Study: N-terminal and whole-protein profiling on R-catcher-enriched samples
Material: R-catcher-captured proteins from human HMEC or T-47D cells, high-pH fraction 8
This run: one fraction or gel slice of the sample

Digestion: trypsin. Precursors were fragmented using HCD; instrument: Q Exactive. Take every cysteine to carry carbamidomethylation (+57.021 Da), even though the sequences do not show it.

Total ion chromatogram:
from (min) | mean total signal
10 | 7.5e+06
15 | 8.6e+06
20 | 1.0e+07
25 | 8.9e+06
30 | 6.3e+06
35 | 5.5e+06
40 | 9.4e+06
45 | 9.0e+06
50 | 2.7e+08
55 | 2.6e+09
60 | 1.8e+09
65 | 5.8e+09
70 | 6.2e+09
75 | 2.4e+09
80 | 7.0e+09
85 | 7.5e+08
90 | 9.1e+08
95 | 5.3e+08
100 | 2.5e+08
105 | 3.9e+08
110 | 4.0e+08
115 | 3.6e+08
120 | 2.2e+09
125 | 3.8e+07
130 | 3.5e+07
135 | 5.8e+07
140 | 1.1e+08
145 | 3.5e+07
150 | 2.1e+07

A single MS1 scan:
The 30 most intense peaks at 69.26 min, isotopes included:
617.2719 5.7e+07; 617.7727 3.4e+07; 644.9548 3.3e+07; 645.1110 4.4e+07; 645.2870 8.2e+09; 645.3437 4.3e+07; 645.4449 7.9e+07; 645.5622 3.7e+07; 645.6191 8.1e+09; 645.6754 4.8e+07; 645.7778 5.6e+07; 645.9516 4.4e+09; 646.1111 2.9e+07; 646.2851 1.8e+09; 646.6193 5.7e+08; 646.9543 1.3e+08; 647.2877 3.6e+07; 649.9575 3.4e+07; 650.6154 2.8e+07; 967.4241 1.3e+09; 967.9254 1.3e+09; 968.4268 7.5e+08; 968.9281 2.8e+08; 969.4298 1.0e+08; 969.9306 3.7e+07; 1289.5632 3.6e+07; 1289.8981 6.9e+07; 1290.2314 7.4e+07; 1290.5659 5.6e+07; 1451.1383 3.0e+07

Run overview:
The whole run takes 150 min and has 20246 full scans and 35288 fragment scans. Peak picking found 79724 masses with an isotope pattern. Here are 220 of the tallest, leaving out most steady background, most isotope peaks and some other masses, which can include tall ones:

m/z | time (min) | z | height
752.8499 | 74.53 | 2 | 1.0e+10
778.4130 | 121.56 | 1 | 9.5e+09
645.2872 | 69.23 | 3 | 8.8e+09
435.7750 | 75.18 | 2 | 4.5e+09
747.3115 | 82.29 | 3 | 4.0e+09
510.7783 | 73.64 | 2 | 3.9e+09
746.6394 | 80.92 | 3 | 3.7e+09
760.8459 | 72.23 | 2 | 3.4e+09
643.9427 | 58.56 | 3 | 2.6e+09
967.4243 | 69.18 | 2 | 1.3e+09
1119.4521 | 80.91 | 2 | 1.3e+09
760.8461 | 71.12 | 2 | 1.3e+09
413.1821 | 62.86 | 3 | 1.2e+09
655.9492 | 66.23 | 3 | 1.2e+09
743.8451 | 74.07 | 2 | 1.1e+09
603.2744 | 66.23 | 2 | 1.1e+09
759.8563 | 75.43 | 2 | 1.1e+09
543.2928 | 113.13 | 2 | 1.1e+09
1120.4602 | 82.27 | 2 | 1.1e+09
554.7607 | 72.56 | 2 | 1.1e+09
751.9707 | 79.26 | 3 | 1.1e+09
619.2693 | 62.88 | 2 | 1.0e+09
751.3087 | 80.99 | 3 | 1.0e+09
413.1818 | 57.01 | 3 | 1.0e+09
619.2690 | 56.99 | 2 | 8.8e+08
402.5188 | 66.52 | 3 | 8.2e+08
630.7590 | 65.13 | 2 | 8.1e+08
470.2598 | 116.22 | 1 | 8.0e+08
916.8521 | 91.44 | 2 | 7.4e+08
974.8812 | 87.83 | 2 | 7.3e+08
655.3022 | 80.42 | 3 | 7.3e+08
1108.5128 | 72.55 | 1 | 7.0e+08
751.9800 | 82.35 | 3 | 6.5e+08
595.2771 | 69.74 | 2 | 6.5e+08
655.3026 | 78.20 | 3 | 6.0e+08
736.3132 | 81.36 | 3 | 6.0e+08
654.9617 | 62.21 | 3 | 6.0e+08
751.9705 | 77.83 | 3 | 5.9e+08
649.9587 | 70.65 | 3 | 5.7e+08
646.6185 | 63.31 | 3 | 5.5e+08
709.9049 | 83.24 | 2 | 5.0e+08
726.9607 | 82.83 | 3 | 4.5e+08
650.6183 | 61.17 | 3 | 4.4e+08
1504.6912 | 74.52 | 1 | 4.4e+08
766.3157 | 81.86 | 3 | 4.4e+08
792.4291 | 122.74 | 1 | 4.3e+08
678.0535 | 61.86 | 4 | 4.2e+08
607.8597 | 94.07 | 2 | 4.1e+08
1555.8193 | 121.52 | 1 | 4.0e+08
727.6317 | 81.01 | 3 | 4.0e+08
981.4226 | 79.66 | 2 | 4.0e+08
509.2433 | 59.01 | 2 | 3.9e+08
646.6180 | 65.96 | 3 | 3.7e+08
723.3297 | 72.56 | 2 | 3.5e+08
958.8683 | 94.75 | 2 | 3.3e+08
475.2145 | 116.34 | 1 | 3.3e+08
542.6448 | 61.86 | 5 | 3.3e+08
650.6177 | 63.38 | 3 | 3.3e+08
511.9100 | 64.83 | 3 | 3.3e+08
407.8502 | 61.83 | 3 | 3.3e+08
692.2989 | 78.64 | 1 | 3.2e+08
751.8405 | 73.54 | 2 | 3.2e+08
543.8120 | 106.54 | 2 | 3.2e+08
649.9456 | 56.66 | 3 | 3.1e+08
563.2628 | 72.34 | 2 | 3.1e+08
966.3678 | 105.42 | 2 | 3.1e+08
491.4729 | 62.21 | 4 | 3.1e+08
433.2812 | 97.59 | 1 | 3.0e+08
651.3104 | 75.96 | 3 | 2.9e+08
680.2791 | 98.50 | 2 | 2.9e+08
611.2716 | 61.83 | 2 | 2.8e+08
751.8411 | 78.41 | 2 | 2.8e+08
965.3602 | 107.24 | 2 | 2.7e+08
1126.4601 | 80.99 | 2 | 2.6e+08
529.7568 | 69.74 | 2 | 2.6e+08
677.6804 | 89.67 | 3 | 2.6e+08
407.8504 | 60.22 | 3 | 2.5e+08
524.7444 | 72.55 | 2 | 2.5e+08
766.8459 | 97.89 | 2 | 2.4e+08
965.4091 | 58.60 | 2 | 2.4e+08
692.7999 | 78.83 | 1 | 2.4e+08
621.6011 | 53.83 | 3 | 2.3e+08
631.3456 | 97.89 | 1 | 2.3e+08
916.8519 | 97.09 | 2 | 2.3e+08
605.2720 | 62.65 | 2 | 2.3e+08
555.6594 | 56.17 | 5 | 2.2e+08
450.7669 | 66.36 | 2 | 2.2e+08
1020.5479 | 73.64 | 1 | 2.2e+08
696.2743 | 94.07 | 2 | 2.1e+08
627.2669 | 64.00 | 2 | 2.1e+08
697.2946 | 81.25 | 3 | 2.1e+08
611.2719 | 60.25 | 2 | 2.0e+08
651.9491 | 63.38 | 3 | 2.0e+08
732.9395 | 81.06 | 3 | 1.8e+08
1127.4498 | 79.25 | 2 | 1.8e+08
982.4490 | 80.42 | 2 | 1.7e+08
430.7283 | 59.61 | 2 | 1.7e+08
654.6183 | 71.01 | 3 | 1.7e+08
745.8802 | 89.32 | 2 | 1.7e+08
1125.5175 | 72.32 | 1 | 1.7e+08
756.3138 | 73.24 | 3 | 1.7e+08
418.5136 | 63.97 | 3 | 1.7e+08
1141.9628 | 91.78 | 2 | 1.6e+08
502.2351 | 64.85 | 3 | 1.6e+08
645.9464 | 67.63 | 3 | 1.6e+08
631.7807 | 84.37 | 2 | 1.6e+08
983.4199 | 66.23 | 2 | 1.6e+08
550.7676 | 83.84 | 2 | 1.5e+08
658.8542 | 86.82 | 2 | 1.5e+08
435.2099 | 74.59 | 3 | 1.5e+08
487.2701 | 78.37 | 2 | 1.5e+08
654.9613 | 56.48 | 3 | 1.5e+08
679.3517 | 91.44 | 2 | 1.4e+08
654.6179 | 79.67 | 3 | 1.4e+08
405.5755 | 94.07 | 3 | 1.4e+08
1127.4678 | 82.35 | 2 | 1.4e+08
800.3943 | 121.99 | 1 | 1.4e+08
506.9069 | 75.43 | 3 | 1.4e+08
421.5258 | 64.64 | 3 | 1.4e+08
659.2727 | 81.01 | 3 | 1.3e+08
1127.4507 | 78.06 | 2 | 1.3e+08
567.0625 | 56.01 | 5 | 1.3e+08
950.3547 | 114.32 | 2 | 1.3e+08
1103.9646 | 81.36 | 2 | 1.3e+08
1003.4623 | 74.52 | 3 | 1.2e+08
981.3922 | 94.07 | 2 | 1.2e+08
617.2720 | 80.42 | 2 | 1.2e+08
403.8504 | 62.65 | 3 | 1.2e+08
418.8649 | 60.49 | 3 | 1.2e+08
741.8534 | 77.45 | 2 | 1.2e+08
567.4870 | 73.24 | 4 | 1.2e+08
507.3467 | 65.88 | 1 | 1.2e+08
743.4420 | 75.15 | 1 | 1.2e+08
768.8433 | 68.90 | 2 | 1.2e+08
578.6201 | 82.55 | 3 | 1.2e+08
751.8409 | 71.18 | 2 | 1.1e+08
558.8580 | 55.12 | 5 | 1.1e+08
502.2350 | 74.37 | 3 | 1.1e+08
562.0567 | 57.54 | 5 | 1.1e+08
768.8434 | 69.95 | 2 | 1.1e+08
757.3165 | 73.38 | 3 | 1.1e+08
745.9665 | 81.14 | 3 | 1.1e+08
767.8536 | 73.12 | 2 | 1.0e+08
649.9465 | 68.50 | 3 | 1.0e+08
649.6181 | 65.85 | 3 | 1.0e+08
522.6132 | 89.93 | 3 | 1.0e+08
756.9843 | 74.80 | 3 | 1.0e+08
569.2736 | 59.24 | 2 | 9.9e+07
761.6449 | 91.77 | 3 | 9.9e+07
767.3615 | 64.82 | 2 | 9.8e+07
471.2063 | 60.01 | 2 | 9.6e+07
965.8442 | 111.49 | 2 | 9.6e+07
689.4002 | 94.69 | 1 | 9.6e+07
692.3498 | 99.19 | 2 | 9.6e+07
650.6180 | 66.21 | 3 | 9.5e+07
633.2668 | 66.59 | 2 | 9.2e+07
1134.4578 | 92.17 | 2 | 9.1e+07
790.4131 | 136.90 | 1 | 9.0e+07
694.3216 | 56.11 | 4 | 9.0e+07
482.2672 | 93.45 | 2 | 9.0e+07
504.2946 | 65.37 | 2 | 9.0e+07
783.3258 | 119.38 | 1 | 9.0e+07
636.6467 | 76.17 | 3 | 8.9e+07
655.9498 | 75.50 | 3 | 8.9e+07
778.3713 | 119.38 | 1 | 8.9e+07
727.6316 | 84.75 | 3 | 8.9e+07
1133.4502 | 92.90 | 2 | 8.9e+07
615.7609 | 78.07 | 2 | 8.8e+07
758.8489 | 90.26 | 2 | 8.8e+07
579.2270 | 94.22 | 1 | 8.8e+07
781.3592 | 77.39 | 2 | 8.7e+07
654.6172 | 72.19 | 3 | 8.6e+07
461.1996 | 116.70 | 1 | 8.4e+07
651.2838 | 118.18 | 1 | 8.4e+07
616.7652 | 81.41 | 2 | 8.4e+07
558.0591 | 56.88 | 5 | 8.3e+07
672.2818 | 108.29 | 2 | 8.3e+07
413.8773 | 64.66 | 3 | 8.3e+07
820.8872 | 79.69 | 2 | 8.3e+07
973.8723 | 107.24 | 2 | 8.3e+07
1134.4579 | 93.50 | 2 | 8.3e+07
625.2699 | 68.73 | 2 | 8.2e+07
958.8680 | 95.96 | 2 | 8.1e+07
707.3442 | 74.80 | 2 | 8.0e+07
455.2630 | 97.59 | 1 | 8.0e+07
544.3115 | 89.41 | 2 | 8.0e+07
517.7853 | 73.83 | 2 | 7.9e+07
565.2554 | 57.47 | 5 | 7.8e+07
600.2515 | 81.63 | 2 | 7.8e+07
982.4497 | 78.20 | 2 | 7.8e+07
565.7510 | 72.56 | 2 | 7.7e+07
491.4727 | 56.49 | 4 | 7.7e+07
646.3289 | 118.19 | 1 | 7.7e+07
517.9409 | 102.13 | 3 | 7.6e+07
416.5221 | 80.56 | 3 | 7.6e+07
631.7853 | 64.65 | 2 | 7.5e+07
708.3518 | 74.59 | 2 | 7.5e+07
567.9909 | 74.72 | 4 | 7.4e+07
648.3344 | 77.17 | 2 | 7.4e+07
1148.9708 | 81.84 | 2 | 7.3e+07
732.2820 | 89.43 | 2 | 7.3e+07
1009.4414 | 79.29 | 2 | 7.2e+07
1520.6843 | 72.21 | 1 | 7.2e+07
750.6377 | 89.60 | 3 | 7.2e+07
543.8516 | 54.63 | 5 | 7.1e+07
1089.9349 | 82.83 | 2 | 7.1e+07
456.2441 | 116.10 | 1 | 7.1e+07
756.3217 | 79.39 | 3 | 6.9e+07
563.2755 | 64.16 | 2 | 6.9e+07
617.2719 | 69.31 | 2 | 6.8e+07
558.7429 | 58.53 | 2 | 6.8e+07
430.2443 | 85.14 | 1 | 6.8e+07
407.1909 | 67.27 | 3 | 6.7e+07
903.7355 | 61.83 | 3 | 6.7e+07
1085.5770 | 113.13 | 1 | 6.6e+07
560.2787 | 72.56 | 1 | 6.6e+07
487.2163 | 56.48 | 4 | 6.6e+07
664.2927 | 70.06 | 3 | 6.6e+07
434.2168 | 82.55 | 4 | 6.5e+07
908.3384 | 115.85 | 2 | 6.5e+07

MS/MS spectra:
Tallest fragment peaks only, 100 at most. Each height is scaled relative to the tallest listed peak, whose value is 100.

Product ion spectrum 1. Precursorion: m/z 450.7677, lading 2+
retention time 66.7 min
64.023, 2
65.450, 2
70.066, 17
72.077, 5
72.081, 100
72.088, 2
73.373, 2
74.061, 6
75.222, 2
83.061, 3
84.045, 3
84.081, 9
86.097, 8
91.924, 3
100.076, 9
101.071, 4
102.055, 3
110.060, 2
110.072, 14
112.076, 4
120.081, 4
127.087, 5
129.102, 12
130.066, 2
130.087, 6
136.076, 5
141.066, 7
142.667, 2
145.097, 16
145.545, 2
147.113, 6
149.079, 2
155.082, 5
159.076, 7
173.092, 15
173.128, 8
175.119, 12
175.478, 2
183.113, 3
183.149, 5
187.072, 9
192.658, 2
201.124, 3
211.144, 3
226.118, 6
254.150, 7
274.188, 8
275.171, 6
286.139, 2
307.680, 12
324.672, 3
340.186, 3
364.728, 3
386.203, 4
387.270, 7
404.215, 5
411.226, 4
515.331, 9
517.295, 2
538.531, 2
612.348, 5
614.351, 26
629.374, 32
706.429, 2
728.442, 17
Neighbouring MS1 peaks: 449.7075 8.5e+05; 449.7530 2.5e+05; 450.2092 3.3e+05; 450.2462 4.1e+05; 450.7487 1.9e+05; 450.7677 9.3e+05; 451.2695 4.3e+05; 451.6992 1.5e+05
Potential peptides: {"ATVNQLVR": "almost certain"}
Marked peaks: {"imm. V": 72.081, "imm. T": 74.061, "imm. Q-NH3": 84.045, "imm. L/I": 86.097, "imm. Q": 101.071, "a2": 145.097, "b2-H2O": 155.082, "b2": 173.092, "internal-TV-CO": 173.128, "y1": 175.119, "internal-TV-H2O": 183.113, "internal-TV": 201.124, "b3-H2O": 254.150, "y2": 274.188, "y6^2": 364.728, "b4": 386.203, "y3": 387.270, "y4": 515.331, "y5-NH3": 612.348, "y5": 629.374, "y6": 728.442}

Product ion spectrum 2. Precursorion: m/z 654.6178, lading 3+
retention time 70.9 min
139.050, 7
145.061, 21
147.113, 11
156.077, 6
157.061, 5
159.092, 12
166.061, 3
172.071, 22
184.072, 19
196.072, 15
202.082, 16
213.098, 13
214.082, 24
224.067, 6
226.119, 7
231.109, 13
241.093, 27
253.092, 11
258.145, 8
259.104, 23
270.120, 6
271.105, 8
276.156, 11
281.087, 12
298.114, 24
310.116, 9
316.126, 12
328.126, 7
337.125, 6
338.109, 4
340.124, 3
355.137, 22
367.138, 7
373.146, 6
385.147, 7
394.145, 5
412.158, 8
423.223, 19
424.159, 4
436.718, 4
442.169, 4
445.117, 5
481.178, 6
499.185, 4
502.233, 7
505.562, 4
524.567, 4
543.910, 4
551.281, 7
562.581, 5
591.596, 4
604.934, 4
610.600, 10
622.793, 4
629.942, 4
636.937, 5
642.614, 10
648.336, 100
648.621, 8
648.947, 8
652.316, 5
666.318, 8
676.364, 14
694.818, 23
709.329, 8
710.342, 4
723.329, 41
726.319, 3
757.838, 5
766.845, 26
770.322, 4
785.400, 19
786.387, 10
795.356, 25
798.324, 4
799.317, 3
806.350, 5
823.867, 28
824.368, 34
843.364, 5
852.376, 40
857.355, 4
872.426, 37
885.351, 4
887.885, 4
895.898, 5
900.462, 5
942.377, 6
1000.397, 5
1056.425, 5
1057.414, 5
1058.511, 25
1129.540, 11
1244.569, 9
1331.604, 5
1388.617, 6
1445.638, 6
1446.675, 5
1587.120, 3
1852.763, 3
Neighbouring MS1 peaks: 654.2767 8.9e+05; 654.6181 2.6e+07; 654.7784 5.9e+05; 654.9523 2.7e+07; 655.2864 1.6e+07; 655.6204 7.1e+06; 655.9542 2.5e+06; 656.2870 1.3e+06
Potential peptides: {"GGSGGGGSISGGGYGSGGGSGGRYG": "more likely than not", "GGSGGGGSISGGGYSGGGGSGGRYG": "less likely"}
The order of two neighbouring residues is in doubt.
Marked peaks (first sequence): {"internal-GGG": 172.071, "b3-H2O": 184.072, "b3": 202.082, "a4": 231.109, "b4-H2O": 241.093, "internal-GSI": 258.145, "b4": 259.104, "b5-H2O": 298.114, "b5": 316.126, "b6-H2O": 355.137, "b6": 373.146, "b7-H2O": 412.158, "b8-H2O": 499.185, "p-H2O^3": 648.621, "p-NH3^3": 648.947, "y17^2": 723.329, "y18-H2O^2": 757.838, "y18^2": 766.845, "y19^2": 795.356, "y20^2": 823.867, "y20^2 iso1": 824.368, "y21-H2O^2": 843.364, "y21^2": 852.376, "y12-NH3": 1057.414, "y17": 1445.638}

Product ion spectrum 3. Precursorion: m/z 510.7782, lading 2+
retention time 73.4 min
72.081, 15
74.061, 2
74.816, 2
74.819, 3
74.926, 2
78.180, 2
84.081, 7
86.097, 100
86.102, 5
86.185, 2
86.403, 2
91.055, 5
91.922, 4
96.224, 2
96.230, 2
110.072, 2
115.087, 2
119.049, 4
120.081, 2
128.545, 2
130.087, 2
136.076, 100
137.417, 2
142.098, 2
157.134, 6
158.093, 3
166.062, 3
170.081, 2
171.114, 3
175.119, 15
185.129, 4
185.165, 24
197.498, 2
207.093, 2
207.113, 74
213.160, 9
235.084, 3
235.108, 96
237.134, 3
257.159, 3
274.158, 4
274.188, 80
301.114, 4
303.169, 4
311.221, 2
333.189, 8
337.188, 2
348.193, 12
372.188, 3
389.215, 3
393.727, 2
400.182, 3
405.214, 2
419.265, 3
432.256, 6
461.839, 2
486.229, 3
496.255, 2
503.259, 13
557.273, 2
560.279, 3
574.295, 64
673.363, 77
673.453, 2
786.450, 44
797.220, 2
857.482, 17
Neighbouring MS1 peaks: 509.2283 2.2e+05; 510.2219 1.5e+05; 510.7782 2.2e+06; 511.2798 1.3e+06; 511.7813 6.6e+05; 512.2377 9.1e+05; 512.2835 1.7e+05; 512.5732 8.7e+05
Potential peptides: {"YAIVANDVR": "almost certain"}
Marked peaks: {"imm. V": 72.081, "imm. L/I": 86.097, "imm. Y": 136.076, "internal-AI-CO": 157.134, "y1-NH3": 158.093, "internal-VA": 171.114, "y1": 175.119, "internal-AI": 185.129, "internal-IV-CO": 185.165, "a2": 207.113, "internal-IV": 213.160, "b2": 235.108, "y2-NH3": 257.159, "y2": 274.188, "internal-AND": 301.114, "y6^2": 337.188, "b3": 348.193, "y3-NH3": 372.188, "y3": 389.215, "y7^2": 393.727, "internal-VAND": 400.182, "y4-NH3": 486.229, "y4": 503.259, "y5-NH3": 557.273, "y5": 574.295, "y6": 673.363, "y7": 786.450, "y8": 857.482}

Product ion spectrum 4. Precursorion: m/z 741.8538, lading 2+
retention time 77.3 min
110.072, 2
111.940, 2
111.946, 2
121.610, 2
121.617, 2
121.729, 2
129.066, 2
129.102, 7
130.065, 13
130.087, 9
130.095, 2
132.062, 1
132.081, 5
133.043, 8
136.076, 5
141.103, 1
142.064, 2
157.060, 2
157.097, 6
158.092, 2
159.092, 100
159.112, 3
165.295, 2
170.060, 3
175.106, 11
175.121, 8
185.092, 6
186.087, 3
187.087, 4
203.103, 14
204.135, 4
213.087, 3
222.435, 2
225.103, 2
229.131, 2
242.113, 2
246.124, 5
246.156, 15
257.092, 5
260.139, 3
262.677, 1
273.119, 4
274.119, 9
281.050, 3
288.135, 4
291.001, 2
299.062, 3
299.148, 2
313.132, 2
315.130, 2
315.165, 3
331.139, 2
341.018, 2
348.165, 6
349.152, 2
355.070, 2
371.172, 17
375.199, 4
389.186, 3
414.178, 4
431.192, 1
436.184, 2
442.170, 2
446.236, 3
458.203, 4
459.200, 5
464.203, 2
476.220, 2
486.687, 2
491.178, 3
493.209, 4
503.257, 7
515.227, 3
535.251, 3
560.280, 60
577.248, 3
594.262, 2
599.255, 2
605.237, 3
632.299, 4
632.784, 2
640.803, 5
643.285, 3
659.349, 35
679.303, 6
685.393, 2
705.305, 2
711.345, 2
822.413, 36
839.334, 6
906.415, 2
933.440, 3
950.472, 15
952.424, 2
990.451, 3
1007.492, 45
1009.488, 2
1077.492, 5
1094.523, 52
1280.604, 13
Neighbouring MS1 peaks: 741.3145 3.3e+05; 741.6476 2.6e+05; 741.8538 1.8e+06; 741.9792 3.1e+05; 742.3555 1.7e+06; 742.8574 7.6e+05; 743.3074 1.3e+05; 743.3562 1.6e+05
Potential peptides: {"TTWSGQYVGGAEAR": "almost certain"}
Marked peaks: {"internal-GA": 129.066, "internal-VG-CO": 129.102, "imm. Y": 136.076, "internal-VG": 157.097, "y1-NH3": 158.092, "imm. W": 159.092, "a2": 175.106, "y1": 175.121, "b2-H2O": 185.092, "internal-GQ": 186.087, "b2": 203.103, "y2-NH3": 229.131, "internal-WS-CO": 246.124, "y2": 246.156, "internal-TW-CO": 260.139, "internal-SGQ": 273.119, "internal-WS": 274.119, "internal-TW": 288.135, "internal-WSG-H2O": 313.132, "internal-GGAE": 315.130, "internal-WSG": 331.139, "internal-GQY": 349.152, "b3-H2O": 371.172, "y3": 375.199, "b3": 389.186, "internal-SGQY": 436.184, "y4": 446.236, "b4-H2O": 458.203, "internal-WSGQ": 459.200, "b4": 476.220, "y5": 503.257, "b5-H2O": 515.227, "y6": 560.280, "y12^2": 640.803, "b6-H2O": 643.285, "y7": 659.349, "y8": 822.413, "y9-NH3": 933.440, "y9": 950.472, "y10": 1007.492, "y11-NH3": 1077.492, "y11": 1094.523, "y12": 1280.604}

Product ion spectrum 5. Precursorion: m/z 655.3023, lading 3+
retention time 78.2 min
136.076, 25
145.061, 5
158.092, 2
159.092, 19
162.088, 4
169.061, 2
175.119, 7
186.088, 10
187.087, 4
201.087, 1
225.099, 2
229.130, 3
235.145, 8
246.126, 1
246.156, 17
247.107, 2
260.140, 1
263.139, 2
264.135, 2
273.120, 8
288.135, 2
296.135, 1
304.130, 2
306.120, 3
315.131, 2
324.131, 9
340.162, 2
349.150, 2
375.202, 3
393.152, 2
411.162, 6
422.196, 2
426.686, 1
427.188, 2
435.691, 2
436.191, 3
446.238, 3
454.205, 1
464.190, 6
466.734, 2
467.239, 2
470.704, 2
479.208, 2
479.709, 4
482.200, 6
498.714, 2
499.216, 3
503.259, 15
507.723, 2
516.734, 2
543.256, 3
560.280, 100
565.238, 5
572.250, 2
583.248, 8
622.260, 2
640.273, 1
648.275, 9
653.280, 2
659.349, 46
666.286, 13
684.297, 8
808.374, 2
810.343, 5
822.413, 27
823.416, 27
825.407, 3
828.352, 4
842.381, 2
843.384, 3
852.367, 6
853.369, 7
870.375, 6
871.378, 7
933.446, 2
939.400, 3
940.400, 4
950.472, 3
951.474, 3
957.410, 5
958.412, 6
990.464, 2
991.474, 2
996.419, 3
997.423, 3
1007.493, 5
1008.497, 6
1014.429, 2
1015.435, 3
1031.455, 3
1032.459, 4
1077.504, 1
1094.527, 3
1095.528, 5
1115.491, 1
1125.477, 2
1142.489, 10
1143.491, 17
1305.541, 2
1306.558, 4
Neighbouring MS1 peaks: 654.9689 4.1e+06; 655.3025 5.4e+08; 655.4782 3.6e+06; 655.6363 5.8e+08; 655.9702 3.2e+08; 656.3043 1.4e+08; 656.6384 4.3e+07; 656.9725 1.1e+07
Relative to scan 4, the neutral mass is about 481.19 Da heavier. Shared peaks include that scan's y4, y5, y6, y7, y8, y9, y10 and y11. Shifted by that mass: that scan's b2 to 684.297 (b7 here), b3 to 870.375 (b8 here), b4 to 957.410 (b9 here).
Potential peptides: {"N(deam)AHSATTWSGQYVGGAEAR": "highly likely"}
Marked peaks: {"imm. Y": 136.076, "internal-SG": 145.061, "y1-NH3": 158.092, "imm. W": 159.092, "b2-H2O": 169.061, "y1": 175.119, "internal-GQ": 186.088, "internal-AE": 201.087, "internal-HS": 225.099, "y2-NH3": 229.130, "internal-YV-CO": 235.145, "y2": 246.156, "internal-TW-CO": 260.140, "internal-YV": 263.139, "internal-SGQ": 273.120, "internal-TW": 288.135, "a3": 296.135, "b3-H2O": 306.120, "internal-GGAE": 315.131, "b3": 324.131, "internal-GQY": 349.150, "y3": 375.202, "b4-H2O": 393.152, "b4": 411.162, "b8-H2O^2": 426.686, "b8-H2O^2 iso1": 427.188, "b8^2": 435.691, "y4": 446.238, "a5": 454.205, "b5-H2O": 464.190, "y9-H2O^2": 466.734, "b9^2": 479.208, "b5": 482.200, "b10-H2O^2": 498.714, "b10-H2O^2 iso1": 499.216, "y5": 503.259, "b10^2": 507.723, "y6-NH3": 543.256, "y6": 560.280, "b6-H2O": 565.238, "b6": 583.248, "b12^2": 653.280, "y7": 659.349, "b7-H2O": 666.286, "b7": 684.297, "y8": 822.413, "y8 iso1": 823.416, "a8": 842.381, "a8 iso1": 843.384, "b8-H2O": 852.367, "b8": 870.375, "y9-NH3": 933.446, "b9-H2O": 939.400, "y9": 950.472, "y9 iso1": 951.474, "b9": 957.410, "b9 iso1": 958.412, "y10-NH3": 990.464, "b10-H2O": 996.419, "b10-H2O iso1": 997.423, "y10": 1007.493, "b10": 1014.429, "y11-NH3": 1077.504, "y11": 1094.527, "b11": 1142.489, "b12": 1305.541}

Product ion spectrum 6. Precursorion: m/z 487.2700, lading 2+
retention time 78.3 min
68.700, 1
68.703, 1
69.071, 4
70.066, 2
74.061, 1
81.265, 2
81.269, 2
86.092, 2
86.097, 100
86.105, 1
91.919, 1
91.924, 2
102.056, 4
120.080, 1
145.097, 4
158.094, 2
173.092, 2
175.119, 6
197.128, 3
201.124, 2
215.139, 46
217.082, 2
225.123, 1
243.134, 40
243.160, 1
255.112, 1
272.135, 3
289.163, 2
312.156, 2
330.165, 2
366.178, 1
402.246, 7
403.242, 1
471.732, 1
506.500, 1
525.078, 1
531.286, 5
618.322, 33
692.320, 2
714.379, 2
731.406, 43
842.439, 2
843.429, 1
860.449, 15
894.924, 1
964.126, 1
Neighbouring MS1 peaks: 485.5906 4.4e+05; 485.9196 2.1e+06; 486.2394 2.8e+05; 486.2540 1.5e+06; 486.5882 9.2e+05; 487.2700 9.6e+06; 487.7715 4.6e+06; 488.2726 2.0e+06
Potential peptides: {"IEISELNR": "almost certain"}
Marked peaks: {"imm. L/I": 86.097, "imm. E": 102.056, "y1-NH3": 158.094, "y1": 175.119, "internal-IS": 201.124, "a2": 215.139, "internal-SE": 217.082, "b2-H2O": 225.123, "b2": 243.134, "y2-NH3": 272.135, "y2": 289.163, "internal-EIS-H2O": 312.156, "internal-EIS": 330.165, "y3": 402.246, "y4": 531.286, "y5": 618.322, "y6-NH3": 714.379, "y6": 731.406, "y7-H2O": 842.439, "y7-NH3": 843.429, "y7": 860.449}

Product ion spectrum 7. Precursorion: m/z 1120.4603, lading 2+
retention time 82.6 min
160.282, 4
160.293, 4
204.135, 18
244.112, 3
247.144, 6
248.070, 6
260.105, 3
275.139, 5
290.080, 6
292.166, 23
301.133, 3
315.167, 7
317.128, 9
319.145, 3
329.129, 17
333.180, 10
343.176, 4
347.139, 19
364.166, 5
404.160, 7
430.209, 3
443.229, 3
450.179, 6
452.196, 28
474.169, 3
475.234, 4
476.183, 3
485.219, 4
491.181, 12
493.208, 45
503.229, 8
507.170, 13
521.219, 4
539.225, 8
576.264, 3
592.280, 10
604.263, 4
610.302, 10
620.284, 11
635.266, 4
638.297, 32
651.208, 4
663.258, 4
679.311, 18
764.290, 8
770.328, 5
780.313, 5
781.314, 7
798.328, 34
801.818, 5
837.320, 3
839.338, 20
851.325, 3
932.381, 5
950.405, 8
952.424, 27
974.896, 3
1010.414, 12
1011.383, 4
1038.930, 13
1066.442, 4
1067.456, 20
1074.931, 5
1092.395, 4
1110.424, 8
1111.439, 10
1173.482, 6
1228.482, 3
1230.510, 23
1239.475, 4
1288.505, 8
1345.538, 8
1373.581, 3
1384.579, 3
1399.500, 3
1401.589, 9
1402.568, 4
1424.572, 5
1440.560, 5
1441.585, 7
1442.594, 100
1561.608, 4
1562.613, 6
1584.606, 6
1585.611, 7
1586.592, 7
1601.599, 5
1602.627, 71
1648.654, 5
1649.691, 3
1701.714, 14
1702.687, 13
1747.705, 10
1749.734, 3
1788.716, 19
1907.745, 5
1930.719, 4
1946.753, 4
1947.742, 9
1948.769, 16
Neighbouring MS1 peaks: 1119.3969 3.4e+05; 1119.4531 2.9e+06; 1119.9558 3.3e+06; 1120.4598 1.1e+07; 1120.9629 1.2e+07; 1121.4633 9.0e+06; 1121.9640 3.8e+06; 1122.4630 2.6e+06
Potential peptides: {"YKCSVCPDYDLCSVCEGK": "almost certain"}
Marked peaks: {"y2": 204.135, "internal-CS": 248.070, "internal-VC": 260.105, "b2-NH3": 275.139, "internal-CE": 290.080, "b2": 292.166, "y3-H2O": 315.167, "internal-CSV-H2O": 329.129, "y3": 333.180, "internal-CSV": 347.139, "b3": 452.196, "internal-KCSV": 475.234, "y4-NH3": 476.183, "internal-PDYD": 491.181, "y4": 493.208, "internal-CSVC": 507.170, "b4-H2O": 521.219, "b4": 539.225, "y5": 592.280, "internal-PDYDL": 604.263, "a5": 610.302, "b5-H2O": 620.284, "b5": 638.297, "y6": 679.311, "internal-PDYDLC": 764.290, "b6-H2O": 780.313, "b12^2": 781.314, "b6": 798.328, "y13^2": 801.818, "y7": 839.338, "y8": 952.424, "y16^2": 974.896, "b8": 1010.414, "y17^2": 1038.930, "y9": 1067.456, "p-H2O^2": 1111.439, "b9": 1173.482, "y10": 1230.510, "b10": 1288.505, "y11": 1345.538, "a11": 1373.581, "b11-NH3": 1384.579, "b11": 1401.589, "y12-H2O": 1424.572, "y12": 1442.594, "b12": 1561.608, "b12 iso1": 1562.613, "y13-H2O": 1584.606, "y13-NH3": 1585.611, "y13": 1602.627, "b13": 1648.654, "y14": 1701.714, "b14": 1747.705, "y15": 1788.716, "b15": 1907.745, "y16-H2O": 1930.719, "y16": 1948.769}

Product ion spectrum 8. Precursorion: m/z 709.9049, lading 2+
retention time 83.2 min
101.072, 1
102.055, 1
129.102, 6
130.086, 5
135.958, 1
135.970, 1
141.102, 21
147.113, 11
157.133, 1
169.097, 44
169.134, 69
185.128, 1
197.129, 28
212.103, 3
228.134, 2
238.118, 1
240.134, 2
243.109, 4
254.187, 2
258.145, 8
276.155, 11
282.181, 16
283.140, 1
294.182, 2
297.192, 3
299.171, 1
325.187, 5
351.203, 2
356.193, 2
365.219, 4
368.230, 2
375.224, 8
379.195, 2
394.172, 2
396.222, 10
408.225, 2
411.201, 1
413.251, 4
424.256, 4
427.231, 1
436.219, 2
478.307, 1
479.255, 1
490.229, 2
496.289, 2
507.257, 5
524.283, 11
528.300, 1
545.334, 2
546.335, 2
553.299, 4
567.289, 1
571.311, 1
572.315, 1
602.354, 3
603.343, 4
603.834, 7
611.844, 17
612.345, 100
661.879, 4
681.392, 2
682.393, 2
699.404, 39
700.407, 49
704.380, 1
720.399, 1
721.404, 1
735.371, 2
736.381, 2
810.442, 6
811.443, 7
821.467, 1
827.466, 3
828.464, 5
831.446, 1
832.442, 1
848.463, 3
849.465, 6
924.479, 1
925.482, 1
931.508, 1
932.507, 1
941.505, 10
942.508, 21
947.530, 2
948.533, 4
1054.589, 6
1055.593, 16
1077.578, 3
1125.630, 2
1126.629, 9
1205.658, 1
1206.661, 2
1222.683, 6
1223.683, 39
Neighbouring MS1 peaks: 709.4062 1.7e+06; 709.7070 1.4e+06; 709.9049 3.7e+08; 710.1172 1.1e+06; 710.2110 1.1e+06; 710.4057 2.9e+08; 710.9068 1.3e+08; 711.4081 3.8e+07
Potential peptides: {"PVPALNQPGGIVEK": "almost certain"}
Marked peaks: {"imm. Q": 101.072, "imm. E": 102.055, "y1-H2O": 129.102, "y1-NH3": 130.086, "y1": 147.113, "a2": 169.134, "b2": 197.129, "internal-PGG": 212.103, "internal-GGI": 228.134, "y2-H2O": 258.145, "y2": 276.155, "internal-PAL": 282.181, "internal-QPG": 283.140, "b3": 294.182, "internal-ALN": 299.171, "internal-PGGI": 325.187, "internal-LNQ": 356.193, "b4": 365.219, "y3": 375.224, "internal-PALN": 396.222, "internal-PGGIV": 424.256, "internal-ALNQ": 427.231, "b5": 478.307, "internal-PALNQ": 524.283, "y5-NH3": 528.300, "y5": 545.334, "internal-PGGIVE": 553.299, "y6": 602.354, "y12^2": 611.844, "y7-H2O": 681.392, "y7": 699.404, "b7": 720.399, "y8-NH3": 810.442, "y8": 827.466, "y9-NH3": 924.479, "y9-NH3 iso1": 925.482, "b10": 931.508, "b10 iso1": 932.507, "y9": 941.505, "y10": 1054.589, "y11": 1125.630, "b12-NH3": 1126.629, "y12-NH3": 1205.658, "y12": 1222.683}

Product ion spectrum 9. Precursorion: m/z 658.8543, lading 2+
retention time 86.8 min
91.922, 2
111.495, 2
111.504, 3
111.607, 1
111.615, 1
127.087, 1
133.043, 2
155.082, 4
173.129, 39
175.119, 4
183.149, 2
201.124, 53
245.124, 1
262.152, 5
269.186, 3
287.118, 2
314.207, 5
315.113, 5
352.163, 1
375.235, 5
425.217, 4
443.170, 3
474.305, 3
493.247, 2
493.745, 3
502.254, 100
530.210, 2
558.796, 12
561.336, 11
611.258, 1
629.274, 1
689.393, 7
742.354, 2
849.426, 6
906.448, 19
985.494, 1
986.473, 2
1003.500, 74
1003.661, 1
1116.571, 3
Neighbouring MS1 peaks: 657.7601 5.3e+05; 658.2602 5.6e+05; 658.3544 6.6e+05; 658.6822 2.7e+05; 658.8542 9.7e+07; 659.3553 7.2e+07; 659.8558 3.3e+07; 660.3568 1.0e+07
Potential peptides: {"SLLPGCQSVISR": "almost certain"}
Marked peaks: {"internal-PG-CO": 127.087, "imm. C(cam)": 133.043, "internal-PG": 155.082, "a2": 173.129, "y1": 175.119, "b2": 201.124, "y2-NH3": 245.124, "y2": 262.152, "b3": 314.207, "internal-PGC": 315.113, "y3": 375.235, "y7^2": 425.217, "internal-PGCQ": 443.170, "y4": 474.305, "y9-H2O^2": 493.247, "y9-NH3^2": 493.745, "y9^2": 502.254, "y10^2": 558.796, "y5": 561.336, "internal-PGCQSV": 629.274, "y6": 689.393, "y7": 849.426, "y8": 906.448, "y9-H2O": 985.494, "y9-NH3": 986.473, "y9": 1003.500}

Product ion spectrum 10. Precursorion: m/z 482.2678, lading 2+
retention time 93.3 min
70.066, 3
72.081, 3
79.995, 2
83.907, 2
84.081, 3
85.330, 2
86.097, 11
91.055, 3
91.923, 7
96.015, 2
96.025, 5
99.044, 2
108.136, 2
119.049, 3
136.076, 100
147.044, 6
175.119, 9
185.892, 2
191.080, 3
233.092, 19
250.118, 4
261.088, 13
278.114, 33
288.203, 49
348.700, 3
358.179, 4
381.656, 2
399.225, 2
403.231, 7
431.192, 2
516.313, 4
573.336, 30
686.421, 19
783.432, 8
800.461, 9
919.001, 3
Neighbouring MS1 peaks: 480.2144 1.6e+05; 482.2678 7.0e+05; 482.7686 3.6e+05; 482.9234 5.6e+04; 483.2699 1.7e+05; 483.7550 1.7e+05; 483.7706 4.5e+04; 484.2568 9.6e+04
Potential peptides: {"YNLGLDLR": "almost certain"}
Marked peaks: {"imm. L/I": 86.097, "imm. Y": 136.076, "y1": 175.119, "a2": 250.118, "b2-NH3": 261.088, "b2": 278.114, "y2": 288.203, "internal-LGLD": 399.225, "y3": 403.231, "b4-NH3": 431.192, "y4": 516.313, "y5": 573.336, "y6": 686.421, "y7-NH3": 783.432, "y7": 800.461}

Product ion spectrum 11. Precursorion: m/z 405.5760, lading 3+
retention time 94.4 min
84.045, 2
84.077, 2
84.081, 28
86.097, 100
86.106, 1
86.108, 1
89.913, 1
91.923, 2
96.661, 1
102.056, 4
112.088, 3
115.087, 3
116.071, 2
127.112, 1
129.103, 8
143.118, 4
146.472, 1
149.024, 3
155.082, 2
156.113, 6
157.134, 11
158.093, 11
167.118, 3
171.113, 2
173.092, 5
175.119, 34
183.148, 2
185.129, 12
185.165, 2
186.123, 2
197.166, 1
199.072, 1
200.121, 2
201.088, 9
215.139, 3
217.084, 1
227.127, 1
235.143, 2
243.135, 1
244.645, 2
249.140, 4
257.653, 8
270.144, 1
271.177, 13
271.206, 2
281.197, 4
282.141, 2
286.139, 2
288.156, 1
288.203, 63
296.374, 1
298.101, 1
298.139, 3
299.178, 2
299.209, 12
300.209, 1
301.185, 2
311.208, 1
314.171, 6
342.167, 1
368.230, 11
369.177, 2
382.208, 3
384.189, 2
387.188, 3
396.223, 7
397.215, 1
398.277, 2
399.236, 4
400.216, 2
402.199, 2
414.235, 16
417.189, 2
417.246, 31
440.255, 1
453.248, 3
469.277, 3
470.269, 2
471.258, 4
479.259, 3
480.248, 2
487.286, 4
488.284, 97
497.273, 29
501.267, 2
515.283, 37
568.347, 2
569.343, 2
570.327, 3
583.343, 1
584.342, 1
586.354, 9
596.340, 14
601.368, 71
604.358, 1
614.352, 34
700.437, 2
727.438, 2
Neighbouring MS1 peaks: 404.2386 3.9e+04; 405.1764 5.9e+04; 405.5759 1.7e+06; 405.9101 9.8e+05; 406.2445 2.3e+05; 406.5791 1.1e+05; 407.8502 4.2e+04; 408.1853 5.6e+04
Potential peptides: {"KGIDTVLAELR": "almost certain"}
Marked peaks: {"imm. E-H2O": 84.045, "imm. K-NH3": 84.081, "imm. L/I": 86.097, "imm. E": 102.056, "imm. R-NH3": 112.088, "internal-GI-CO": 143.118, "internal-LA-CO": 157.134, "y1-NH3": 158.093, "internal-GI": 171.113, "internal-AE-CO": 173.092, "y1": 175.119, "internal-LA": 185.129, "b2": 186.123, "internal-DT-H2O": 199.072, "y3-H2O^2": 200.121, "internal-AE": 201.088, "internal-EL-CO": 215.139, "internal-DT": 217.084, "internal-EL": 243.135, "y4^2": 244.645, "b5-H2O^2": 249.140, "y2-NH3": 271.177, "b3-H2O": 281.197, "internal-GID": 286.139, "y2": 288.203, "b3": 299.209, "y5^2": 301.185, "internal-LAE": 314.171, "internal-GIDT": 387.188, "b4-H2O": 396.223, "y3-H2O": 399.236, "y3-NH3": 400.216, "b4": 414.235, "y3": 417.246, "y4-H2O": 470.269, "y4-NH3": 471.258, "a5": 487.286, "y4": 488.284, "b5-H2O": 497.273, "b5": 515.283, "y5-NH3": 584.342, "a6": 586.354, "b6-H2O": 596.340, "y5": 601.368, "b6": 614.352, "y6": 700.437, "b7": 727.438}

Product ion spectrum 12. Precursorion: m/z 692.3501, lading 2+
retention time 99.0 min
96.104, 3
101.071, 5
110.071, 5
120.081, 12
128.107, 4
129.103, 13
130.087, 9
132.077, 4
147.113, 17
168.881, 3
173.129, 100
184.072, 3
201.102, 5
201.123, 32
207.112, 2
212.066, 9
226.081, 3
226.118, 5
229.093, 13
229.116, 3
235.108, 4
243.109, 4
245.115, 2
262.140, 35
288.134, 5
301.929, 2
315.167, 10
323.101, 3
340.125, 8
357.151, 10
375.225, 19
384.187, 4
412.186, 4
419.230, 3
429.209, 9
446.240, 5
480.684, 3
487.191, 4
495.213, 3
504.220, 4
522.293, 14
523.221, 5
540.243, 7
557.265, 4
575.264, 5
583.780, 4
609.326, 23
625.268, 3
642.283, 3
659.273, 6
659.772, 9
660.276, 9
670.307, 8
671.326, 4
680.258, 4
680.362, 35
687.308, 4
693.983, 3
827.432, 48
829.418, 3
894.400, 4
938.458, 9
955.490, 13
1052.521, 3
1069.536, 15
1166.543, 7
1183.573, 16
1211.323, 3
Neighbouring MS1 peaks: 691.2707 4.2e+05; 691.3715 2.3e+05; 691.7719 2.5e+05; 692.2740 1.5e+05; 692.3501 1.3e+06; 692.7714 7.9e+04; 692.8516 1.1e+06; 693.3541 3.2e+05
Potential peptides: {"SLNNQFASFIDK": "almost certain"}
Marked peaks: {"imm. Q": 101.071, "imm. F": 120.081, "y1-H2O": 129.103, "y1-NH3": 130.087, "y1": 147.113, "a2": 173.129, "b2": 201.123, "internal-SF-CO": 207.112, "internal-NN": 229.093, "internal-ID": 229.116, "internal-SF": 235.108, "internal-NQ": 243.109, "y2-NH3": 245.115, "y2": 262.140, "b3": 315.167, "internal-NNQ": 357.151, "y3": 375.225, "b4-NH3": 412.186, "internal-ASFI": 419.230, "b4": 429.209, "internal-NNQF": 504.220, "y4": 522.293, "b5-NH3": 540.243, "b5": 557.265, "y10-NH3^2": 583.780, "y5": 609.326, "y6": 680.362, "b6-NH3": 687.308, "y7": 827.432, "y8-NH3": 938.458, "y8": 955.490, "y9": 1069.536, "y10-NH3": 1166.543, "y10": 1183.573}

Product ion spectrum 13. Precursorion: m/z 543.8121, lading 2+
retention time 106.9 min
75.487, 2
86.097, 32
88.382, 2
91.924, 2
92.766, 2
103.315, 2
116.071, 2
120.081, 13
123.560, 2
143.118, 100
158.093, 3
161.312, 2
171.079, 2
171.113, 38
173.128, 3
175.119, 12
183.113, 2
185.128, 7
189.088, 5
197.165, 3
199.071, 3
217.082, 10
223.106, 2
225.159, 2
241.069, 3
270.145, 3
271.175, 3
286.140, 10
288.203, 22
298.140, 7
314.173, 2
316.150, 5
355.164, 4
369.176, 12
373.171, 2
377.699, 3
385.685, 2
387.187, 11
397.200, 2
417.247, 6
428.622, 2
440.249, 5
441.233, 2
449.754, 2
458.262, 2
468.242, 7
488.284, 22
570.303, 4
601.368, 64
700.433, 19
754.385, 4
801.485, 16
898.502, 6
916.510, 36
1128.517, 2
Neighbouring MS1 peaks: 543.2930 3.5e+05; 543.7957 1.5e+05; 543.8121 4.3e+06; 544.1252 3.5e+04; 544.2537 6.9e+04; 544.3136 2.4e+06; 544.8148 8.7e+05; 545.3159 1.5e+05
Compared with scan 11, this peptide measures about 128.10 Da lighter. The peaks in common include scan 11's y1, y2, y3, y4, y5 and y6. Moved by the same mass: that scan's b3 to 171.113 (b2 here), b4 to 286.140 (b3 here), b5 to 387.187 (b4 here).
Potential peptides: {"GIDTVLAELR": "almost certain"}
Marked peaks: {"imm. L/I": 86.097, "a2": 143.118, "y1-NH3": 158.093, "b2": 171.113, "y1": 175.119, "internal-LA": 185.128, "internal-DT-CO": 189.088, "internal-DT-H2O": 199.071, "internal-DT": 217.082, "y2-NH3": 271.175, "b3": 286.140, "y2": 288.203, "internal-DTV-H2O": 298.140, "internal-LAE": 314.173, "internal-DTV": 316.150, "b4-H2O": 369.176, "b4": 387.187, "y3": 417.247, "y8-H2O^2": 449.754, "b5-H2O": 468.242, "y4": 488.284, "y5": 601.368, "y6": 700.433, "y7": 801.485, "y8-H2O": 898.502, "y8": 916.510}

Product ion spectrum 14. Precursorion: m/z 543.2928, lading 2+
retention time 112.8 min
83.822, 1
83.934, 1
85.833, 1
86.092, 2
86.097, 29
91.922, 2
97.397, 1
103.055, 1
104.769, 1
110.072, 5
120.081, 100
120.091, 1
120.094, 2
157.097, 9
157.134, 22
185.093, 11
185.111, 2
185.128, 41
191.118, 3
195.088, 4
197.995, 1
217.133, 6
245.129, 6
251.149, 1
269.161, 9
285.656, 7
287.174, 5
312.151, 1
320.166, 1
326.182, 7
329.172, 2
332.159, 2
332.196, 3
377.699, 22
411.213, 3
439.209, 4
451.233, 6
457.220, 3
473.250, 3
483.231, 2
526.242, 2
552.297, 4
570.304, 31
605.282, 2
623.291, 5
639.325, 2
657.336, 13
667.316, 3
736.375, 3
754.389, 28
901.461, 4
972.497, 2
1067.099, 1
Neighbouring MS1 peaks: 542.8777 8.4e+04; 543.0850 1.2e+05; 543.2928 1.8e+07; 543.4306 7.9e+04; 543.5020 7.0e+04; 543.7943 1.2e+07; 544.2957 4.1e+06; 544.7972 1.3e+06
Potential peptides: {"LAFPSPFGHL": "almost certain"}
Marked peaks: {"imm. L/I": 86.097, "imm. H": 110.072, "imm. F": 120.081, "internal-PS-CO": 157.097, "a2": 157.134, "internal-PS": 185.093, "b2": 185.128, "internal-GH": 195.088, "internal-FP-CO": 217.133, "internal-FP": 245.129, "y2-H2O": 251.149, "y2": 269.161, "y5^2": 285.656, "y6-H2O^2": 320.166, "y3": 326.182, "y6^2": 329.172, "internal-FPS": 332.159, "b3": 332.196, "y7^2": 377.699, "internal-PFGH": 439.209, "y8^2": 451.233, "y4": 473.250, "y5": 570.304, "internal-PSPFGH": 623.291, "y6-H2O": 639.325, "y6": 657.336, "y7-H2O": 736.375, "y7": 754.389, "y8": 901.461, "y9": 972.497}

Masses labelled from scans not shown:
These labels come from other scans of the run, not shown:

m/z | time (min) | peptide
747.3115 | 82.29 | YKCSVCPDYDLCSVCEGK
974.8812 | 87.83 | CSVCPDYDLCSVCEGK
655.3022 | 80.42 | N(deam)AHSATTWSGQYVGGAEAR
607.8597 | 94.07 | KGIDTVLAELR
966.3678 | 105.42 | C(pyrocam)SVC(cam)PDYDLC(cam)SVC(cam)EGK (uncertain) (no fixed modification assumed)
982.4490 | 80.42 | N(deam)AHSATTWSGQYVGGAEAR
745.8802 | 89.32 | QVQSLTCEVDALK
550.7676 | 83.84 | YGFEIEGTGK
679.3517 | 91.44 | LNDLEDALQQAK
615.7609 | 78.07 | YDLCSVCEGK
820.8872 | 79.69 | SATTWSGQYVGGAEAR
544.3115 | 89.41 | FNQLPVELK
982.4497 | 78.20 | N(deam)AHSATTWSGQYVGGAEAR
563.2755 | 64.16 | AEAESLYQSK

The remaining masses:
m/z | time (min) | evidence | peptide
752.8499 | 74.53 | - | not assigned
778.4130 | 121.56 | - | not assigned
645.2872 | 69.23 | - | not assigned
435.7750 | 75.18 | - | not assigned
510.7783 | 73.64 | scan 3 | YAIVANDVR
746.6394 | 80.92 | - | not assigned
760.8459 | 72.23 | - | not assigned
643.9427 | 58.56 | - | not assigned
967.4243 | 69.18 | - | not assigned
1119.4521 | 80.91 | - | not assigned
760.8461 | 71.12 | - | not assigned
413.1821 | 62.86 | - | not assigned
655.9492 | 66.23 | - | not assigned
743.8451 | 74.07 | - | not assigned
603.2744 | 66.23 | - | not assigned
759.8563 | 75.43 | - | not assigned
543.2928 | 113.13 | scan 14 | LAFPSPFGHL
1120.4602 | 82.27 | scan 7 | YKCSVCPDYDLCSVCEGK
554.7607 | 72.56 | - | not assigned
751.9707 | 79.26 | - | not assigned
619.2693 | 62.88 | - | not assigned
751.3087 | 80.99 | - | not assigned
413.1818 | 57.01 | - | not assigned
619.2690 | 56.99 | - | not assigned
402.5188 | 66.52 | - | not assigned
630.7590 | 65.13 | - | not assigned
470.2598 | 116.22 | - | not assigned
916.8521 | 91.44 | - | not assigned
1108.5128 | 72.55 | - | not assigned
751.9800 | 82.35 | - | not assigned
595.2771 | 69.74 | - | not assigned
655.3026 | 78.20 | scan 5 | N(deam)AHSATTWSGQYVGGAEAR
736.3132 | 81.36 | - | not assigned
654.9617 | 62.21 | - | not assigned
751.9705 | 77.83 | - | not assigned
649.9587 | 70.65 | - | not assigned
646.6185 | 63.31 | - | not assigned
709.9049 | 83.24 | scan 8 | PVPALNQPGGIVEK
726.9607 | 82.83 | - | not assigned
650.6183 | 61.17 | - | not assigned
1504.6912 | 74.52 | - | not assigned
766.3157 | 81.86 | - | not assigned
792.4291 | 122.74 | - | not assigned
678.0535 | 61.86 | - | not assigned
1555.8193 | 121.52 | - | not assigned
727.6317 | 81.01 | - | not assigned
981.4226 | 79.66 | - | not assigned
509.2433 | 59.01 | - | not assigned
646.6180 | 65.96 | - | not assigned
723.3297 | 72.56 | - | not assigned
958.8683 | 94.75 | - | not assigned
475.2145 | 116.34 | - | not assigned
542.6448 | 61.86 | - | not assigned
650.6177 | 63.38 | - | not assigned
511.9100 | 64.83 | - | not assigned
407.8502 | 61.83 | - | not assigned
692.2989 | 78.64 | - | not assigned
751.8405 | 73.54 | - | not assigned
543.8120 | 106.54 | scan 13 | GIDTVLAELR
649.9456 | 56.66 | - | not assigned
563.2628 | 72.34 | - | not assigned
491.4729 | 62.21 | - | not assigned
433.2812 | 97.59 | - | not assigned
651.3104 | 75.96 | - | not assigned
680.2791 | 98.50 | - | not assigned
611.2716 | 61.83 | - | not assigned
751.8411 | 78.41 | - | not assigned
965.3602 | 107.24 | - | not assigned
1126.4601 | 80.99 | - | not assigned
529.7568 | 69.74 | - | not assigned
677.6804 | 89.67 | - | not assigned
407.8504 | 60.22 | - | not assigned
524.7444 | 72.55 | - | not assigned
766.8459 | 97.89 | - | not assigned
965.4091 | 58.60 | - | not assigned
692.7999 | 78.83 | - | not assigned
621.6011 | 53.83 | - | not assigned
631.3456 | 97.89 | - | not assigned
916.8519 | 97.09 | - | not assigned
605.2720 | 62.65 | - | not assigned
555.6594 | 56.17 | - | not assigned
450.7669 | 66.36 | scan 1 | ATVNQLVR
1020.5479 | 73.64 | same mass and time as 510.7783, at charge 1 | YAIVANDVR
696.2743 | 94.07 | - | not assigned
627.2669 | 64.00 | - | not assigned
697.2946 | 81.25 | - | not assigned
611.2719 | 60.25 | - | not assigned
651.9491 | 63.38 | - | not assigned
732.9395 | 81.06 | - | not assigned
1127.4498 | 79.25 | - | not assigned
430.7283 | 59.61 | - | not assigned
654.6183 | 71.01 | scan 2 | GGSGGGGSISGGGYGSGGGSGGRYG (uncertain)
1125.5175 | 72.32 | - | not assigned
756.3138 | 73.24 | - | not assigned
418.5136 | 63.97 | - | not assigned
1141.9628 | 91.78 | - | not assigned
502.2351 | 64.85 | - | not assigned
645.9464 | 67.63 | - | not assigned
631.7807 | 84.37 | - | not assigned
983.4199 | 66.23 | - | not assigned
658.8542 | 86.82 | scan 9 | SLLPGCQSVISR
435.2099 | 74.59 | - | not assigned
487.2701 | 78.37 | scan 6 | IEISELNR
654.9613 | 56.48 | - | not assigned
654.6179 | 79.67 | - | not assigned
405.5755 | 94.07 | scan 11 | KGIDTVLAELR
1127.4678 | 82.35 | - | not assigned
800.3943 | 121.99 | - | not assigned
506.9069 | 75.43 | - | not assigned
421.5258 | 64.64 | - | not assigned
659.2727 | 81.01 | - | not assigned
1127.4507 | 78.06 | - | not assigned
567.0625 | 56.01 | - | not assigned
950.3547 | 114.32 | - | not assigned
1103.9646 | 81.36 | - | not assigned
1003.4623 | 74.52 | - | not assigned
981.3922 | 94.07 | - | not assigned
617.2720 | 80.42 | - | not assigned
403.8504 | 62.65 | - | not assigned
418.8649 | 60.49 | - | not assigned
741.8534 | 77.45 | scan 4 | TTWSGQYVGGAEAR
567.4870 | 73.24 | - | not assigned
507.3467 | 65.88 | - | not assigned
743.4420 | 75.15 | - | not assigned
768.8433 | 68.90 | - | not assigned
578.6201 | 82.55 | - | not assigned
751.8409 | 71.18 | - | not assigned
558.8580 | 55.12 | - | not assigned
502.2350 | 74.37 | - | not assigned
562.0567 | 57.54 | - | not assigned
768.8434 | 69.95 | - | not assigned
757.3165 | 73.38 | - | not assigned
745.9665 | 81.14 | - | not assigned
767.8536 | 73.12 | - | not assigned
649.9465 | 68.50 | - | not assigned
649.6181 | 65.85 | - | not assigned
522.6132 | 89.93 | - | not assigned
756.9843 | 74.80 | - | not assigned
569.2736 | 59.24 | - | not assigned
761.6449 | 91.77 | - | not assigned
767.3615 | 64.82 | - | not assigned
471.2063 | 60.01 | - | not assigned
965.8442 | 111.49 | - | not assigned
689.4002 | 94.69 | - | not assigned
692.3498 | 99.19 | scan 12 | SLNNQFASFIDK
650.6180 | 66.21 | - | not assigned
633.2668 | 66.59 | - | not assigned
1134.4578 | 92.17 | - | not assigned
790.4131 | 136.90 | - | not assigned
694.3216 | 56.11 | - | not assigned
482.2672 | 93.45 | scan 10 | YNLGLDLR
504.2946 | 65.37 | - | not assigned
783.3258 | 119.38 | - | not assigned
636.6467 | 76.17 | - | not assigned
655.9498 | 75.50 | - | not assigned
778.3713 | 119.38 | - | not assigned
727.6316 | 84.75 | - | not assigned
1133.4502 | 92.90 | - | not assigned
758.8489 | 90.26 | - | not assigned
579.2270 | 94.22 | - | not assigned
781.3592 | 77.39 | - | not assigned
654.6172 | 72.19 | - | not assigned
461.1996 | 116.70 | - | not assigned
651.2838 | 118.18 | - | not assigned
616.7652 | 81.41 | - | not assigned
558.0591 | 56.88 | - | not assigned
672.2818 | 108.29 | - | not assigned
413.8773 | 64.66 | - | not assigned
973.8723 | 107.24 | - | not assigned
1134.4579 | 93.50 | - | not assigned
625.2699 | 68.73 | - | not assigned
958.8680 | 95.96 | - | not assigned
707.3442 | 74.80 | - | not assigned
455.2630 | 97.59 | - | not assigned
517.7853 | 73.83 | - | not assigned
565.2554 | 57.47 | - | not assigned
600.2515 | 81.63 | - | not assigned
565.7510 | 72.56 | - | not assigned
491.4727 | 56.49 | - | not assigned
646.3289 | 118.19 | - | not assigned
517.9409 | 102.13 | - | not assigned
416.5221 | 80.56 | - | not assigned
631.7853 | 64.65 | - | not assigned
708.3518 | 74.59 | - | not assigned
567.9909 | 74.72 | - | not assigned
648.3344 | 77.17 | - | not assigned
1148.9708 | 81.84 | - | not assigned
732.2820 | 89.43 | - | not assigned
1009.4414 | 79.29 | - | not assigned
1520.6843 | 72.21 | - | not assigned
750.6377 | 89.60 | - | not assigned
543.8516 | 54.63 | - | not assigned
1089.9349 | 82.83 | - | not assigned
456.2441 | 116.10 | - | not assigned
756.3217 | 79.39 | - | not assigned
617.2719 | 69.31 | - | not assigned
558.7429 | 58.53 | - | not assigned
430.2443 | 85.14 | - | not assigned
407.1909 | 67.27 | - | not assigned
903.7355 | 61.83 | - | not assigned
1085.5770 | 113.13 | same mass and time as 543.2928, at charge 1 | LAFPSPFGHL
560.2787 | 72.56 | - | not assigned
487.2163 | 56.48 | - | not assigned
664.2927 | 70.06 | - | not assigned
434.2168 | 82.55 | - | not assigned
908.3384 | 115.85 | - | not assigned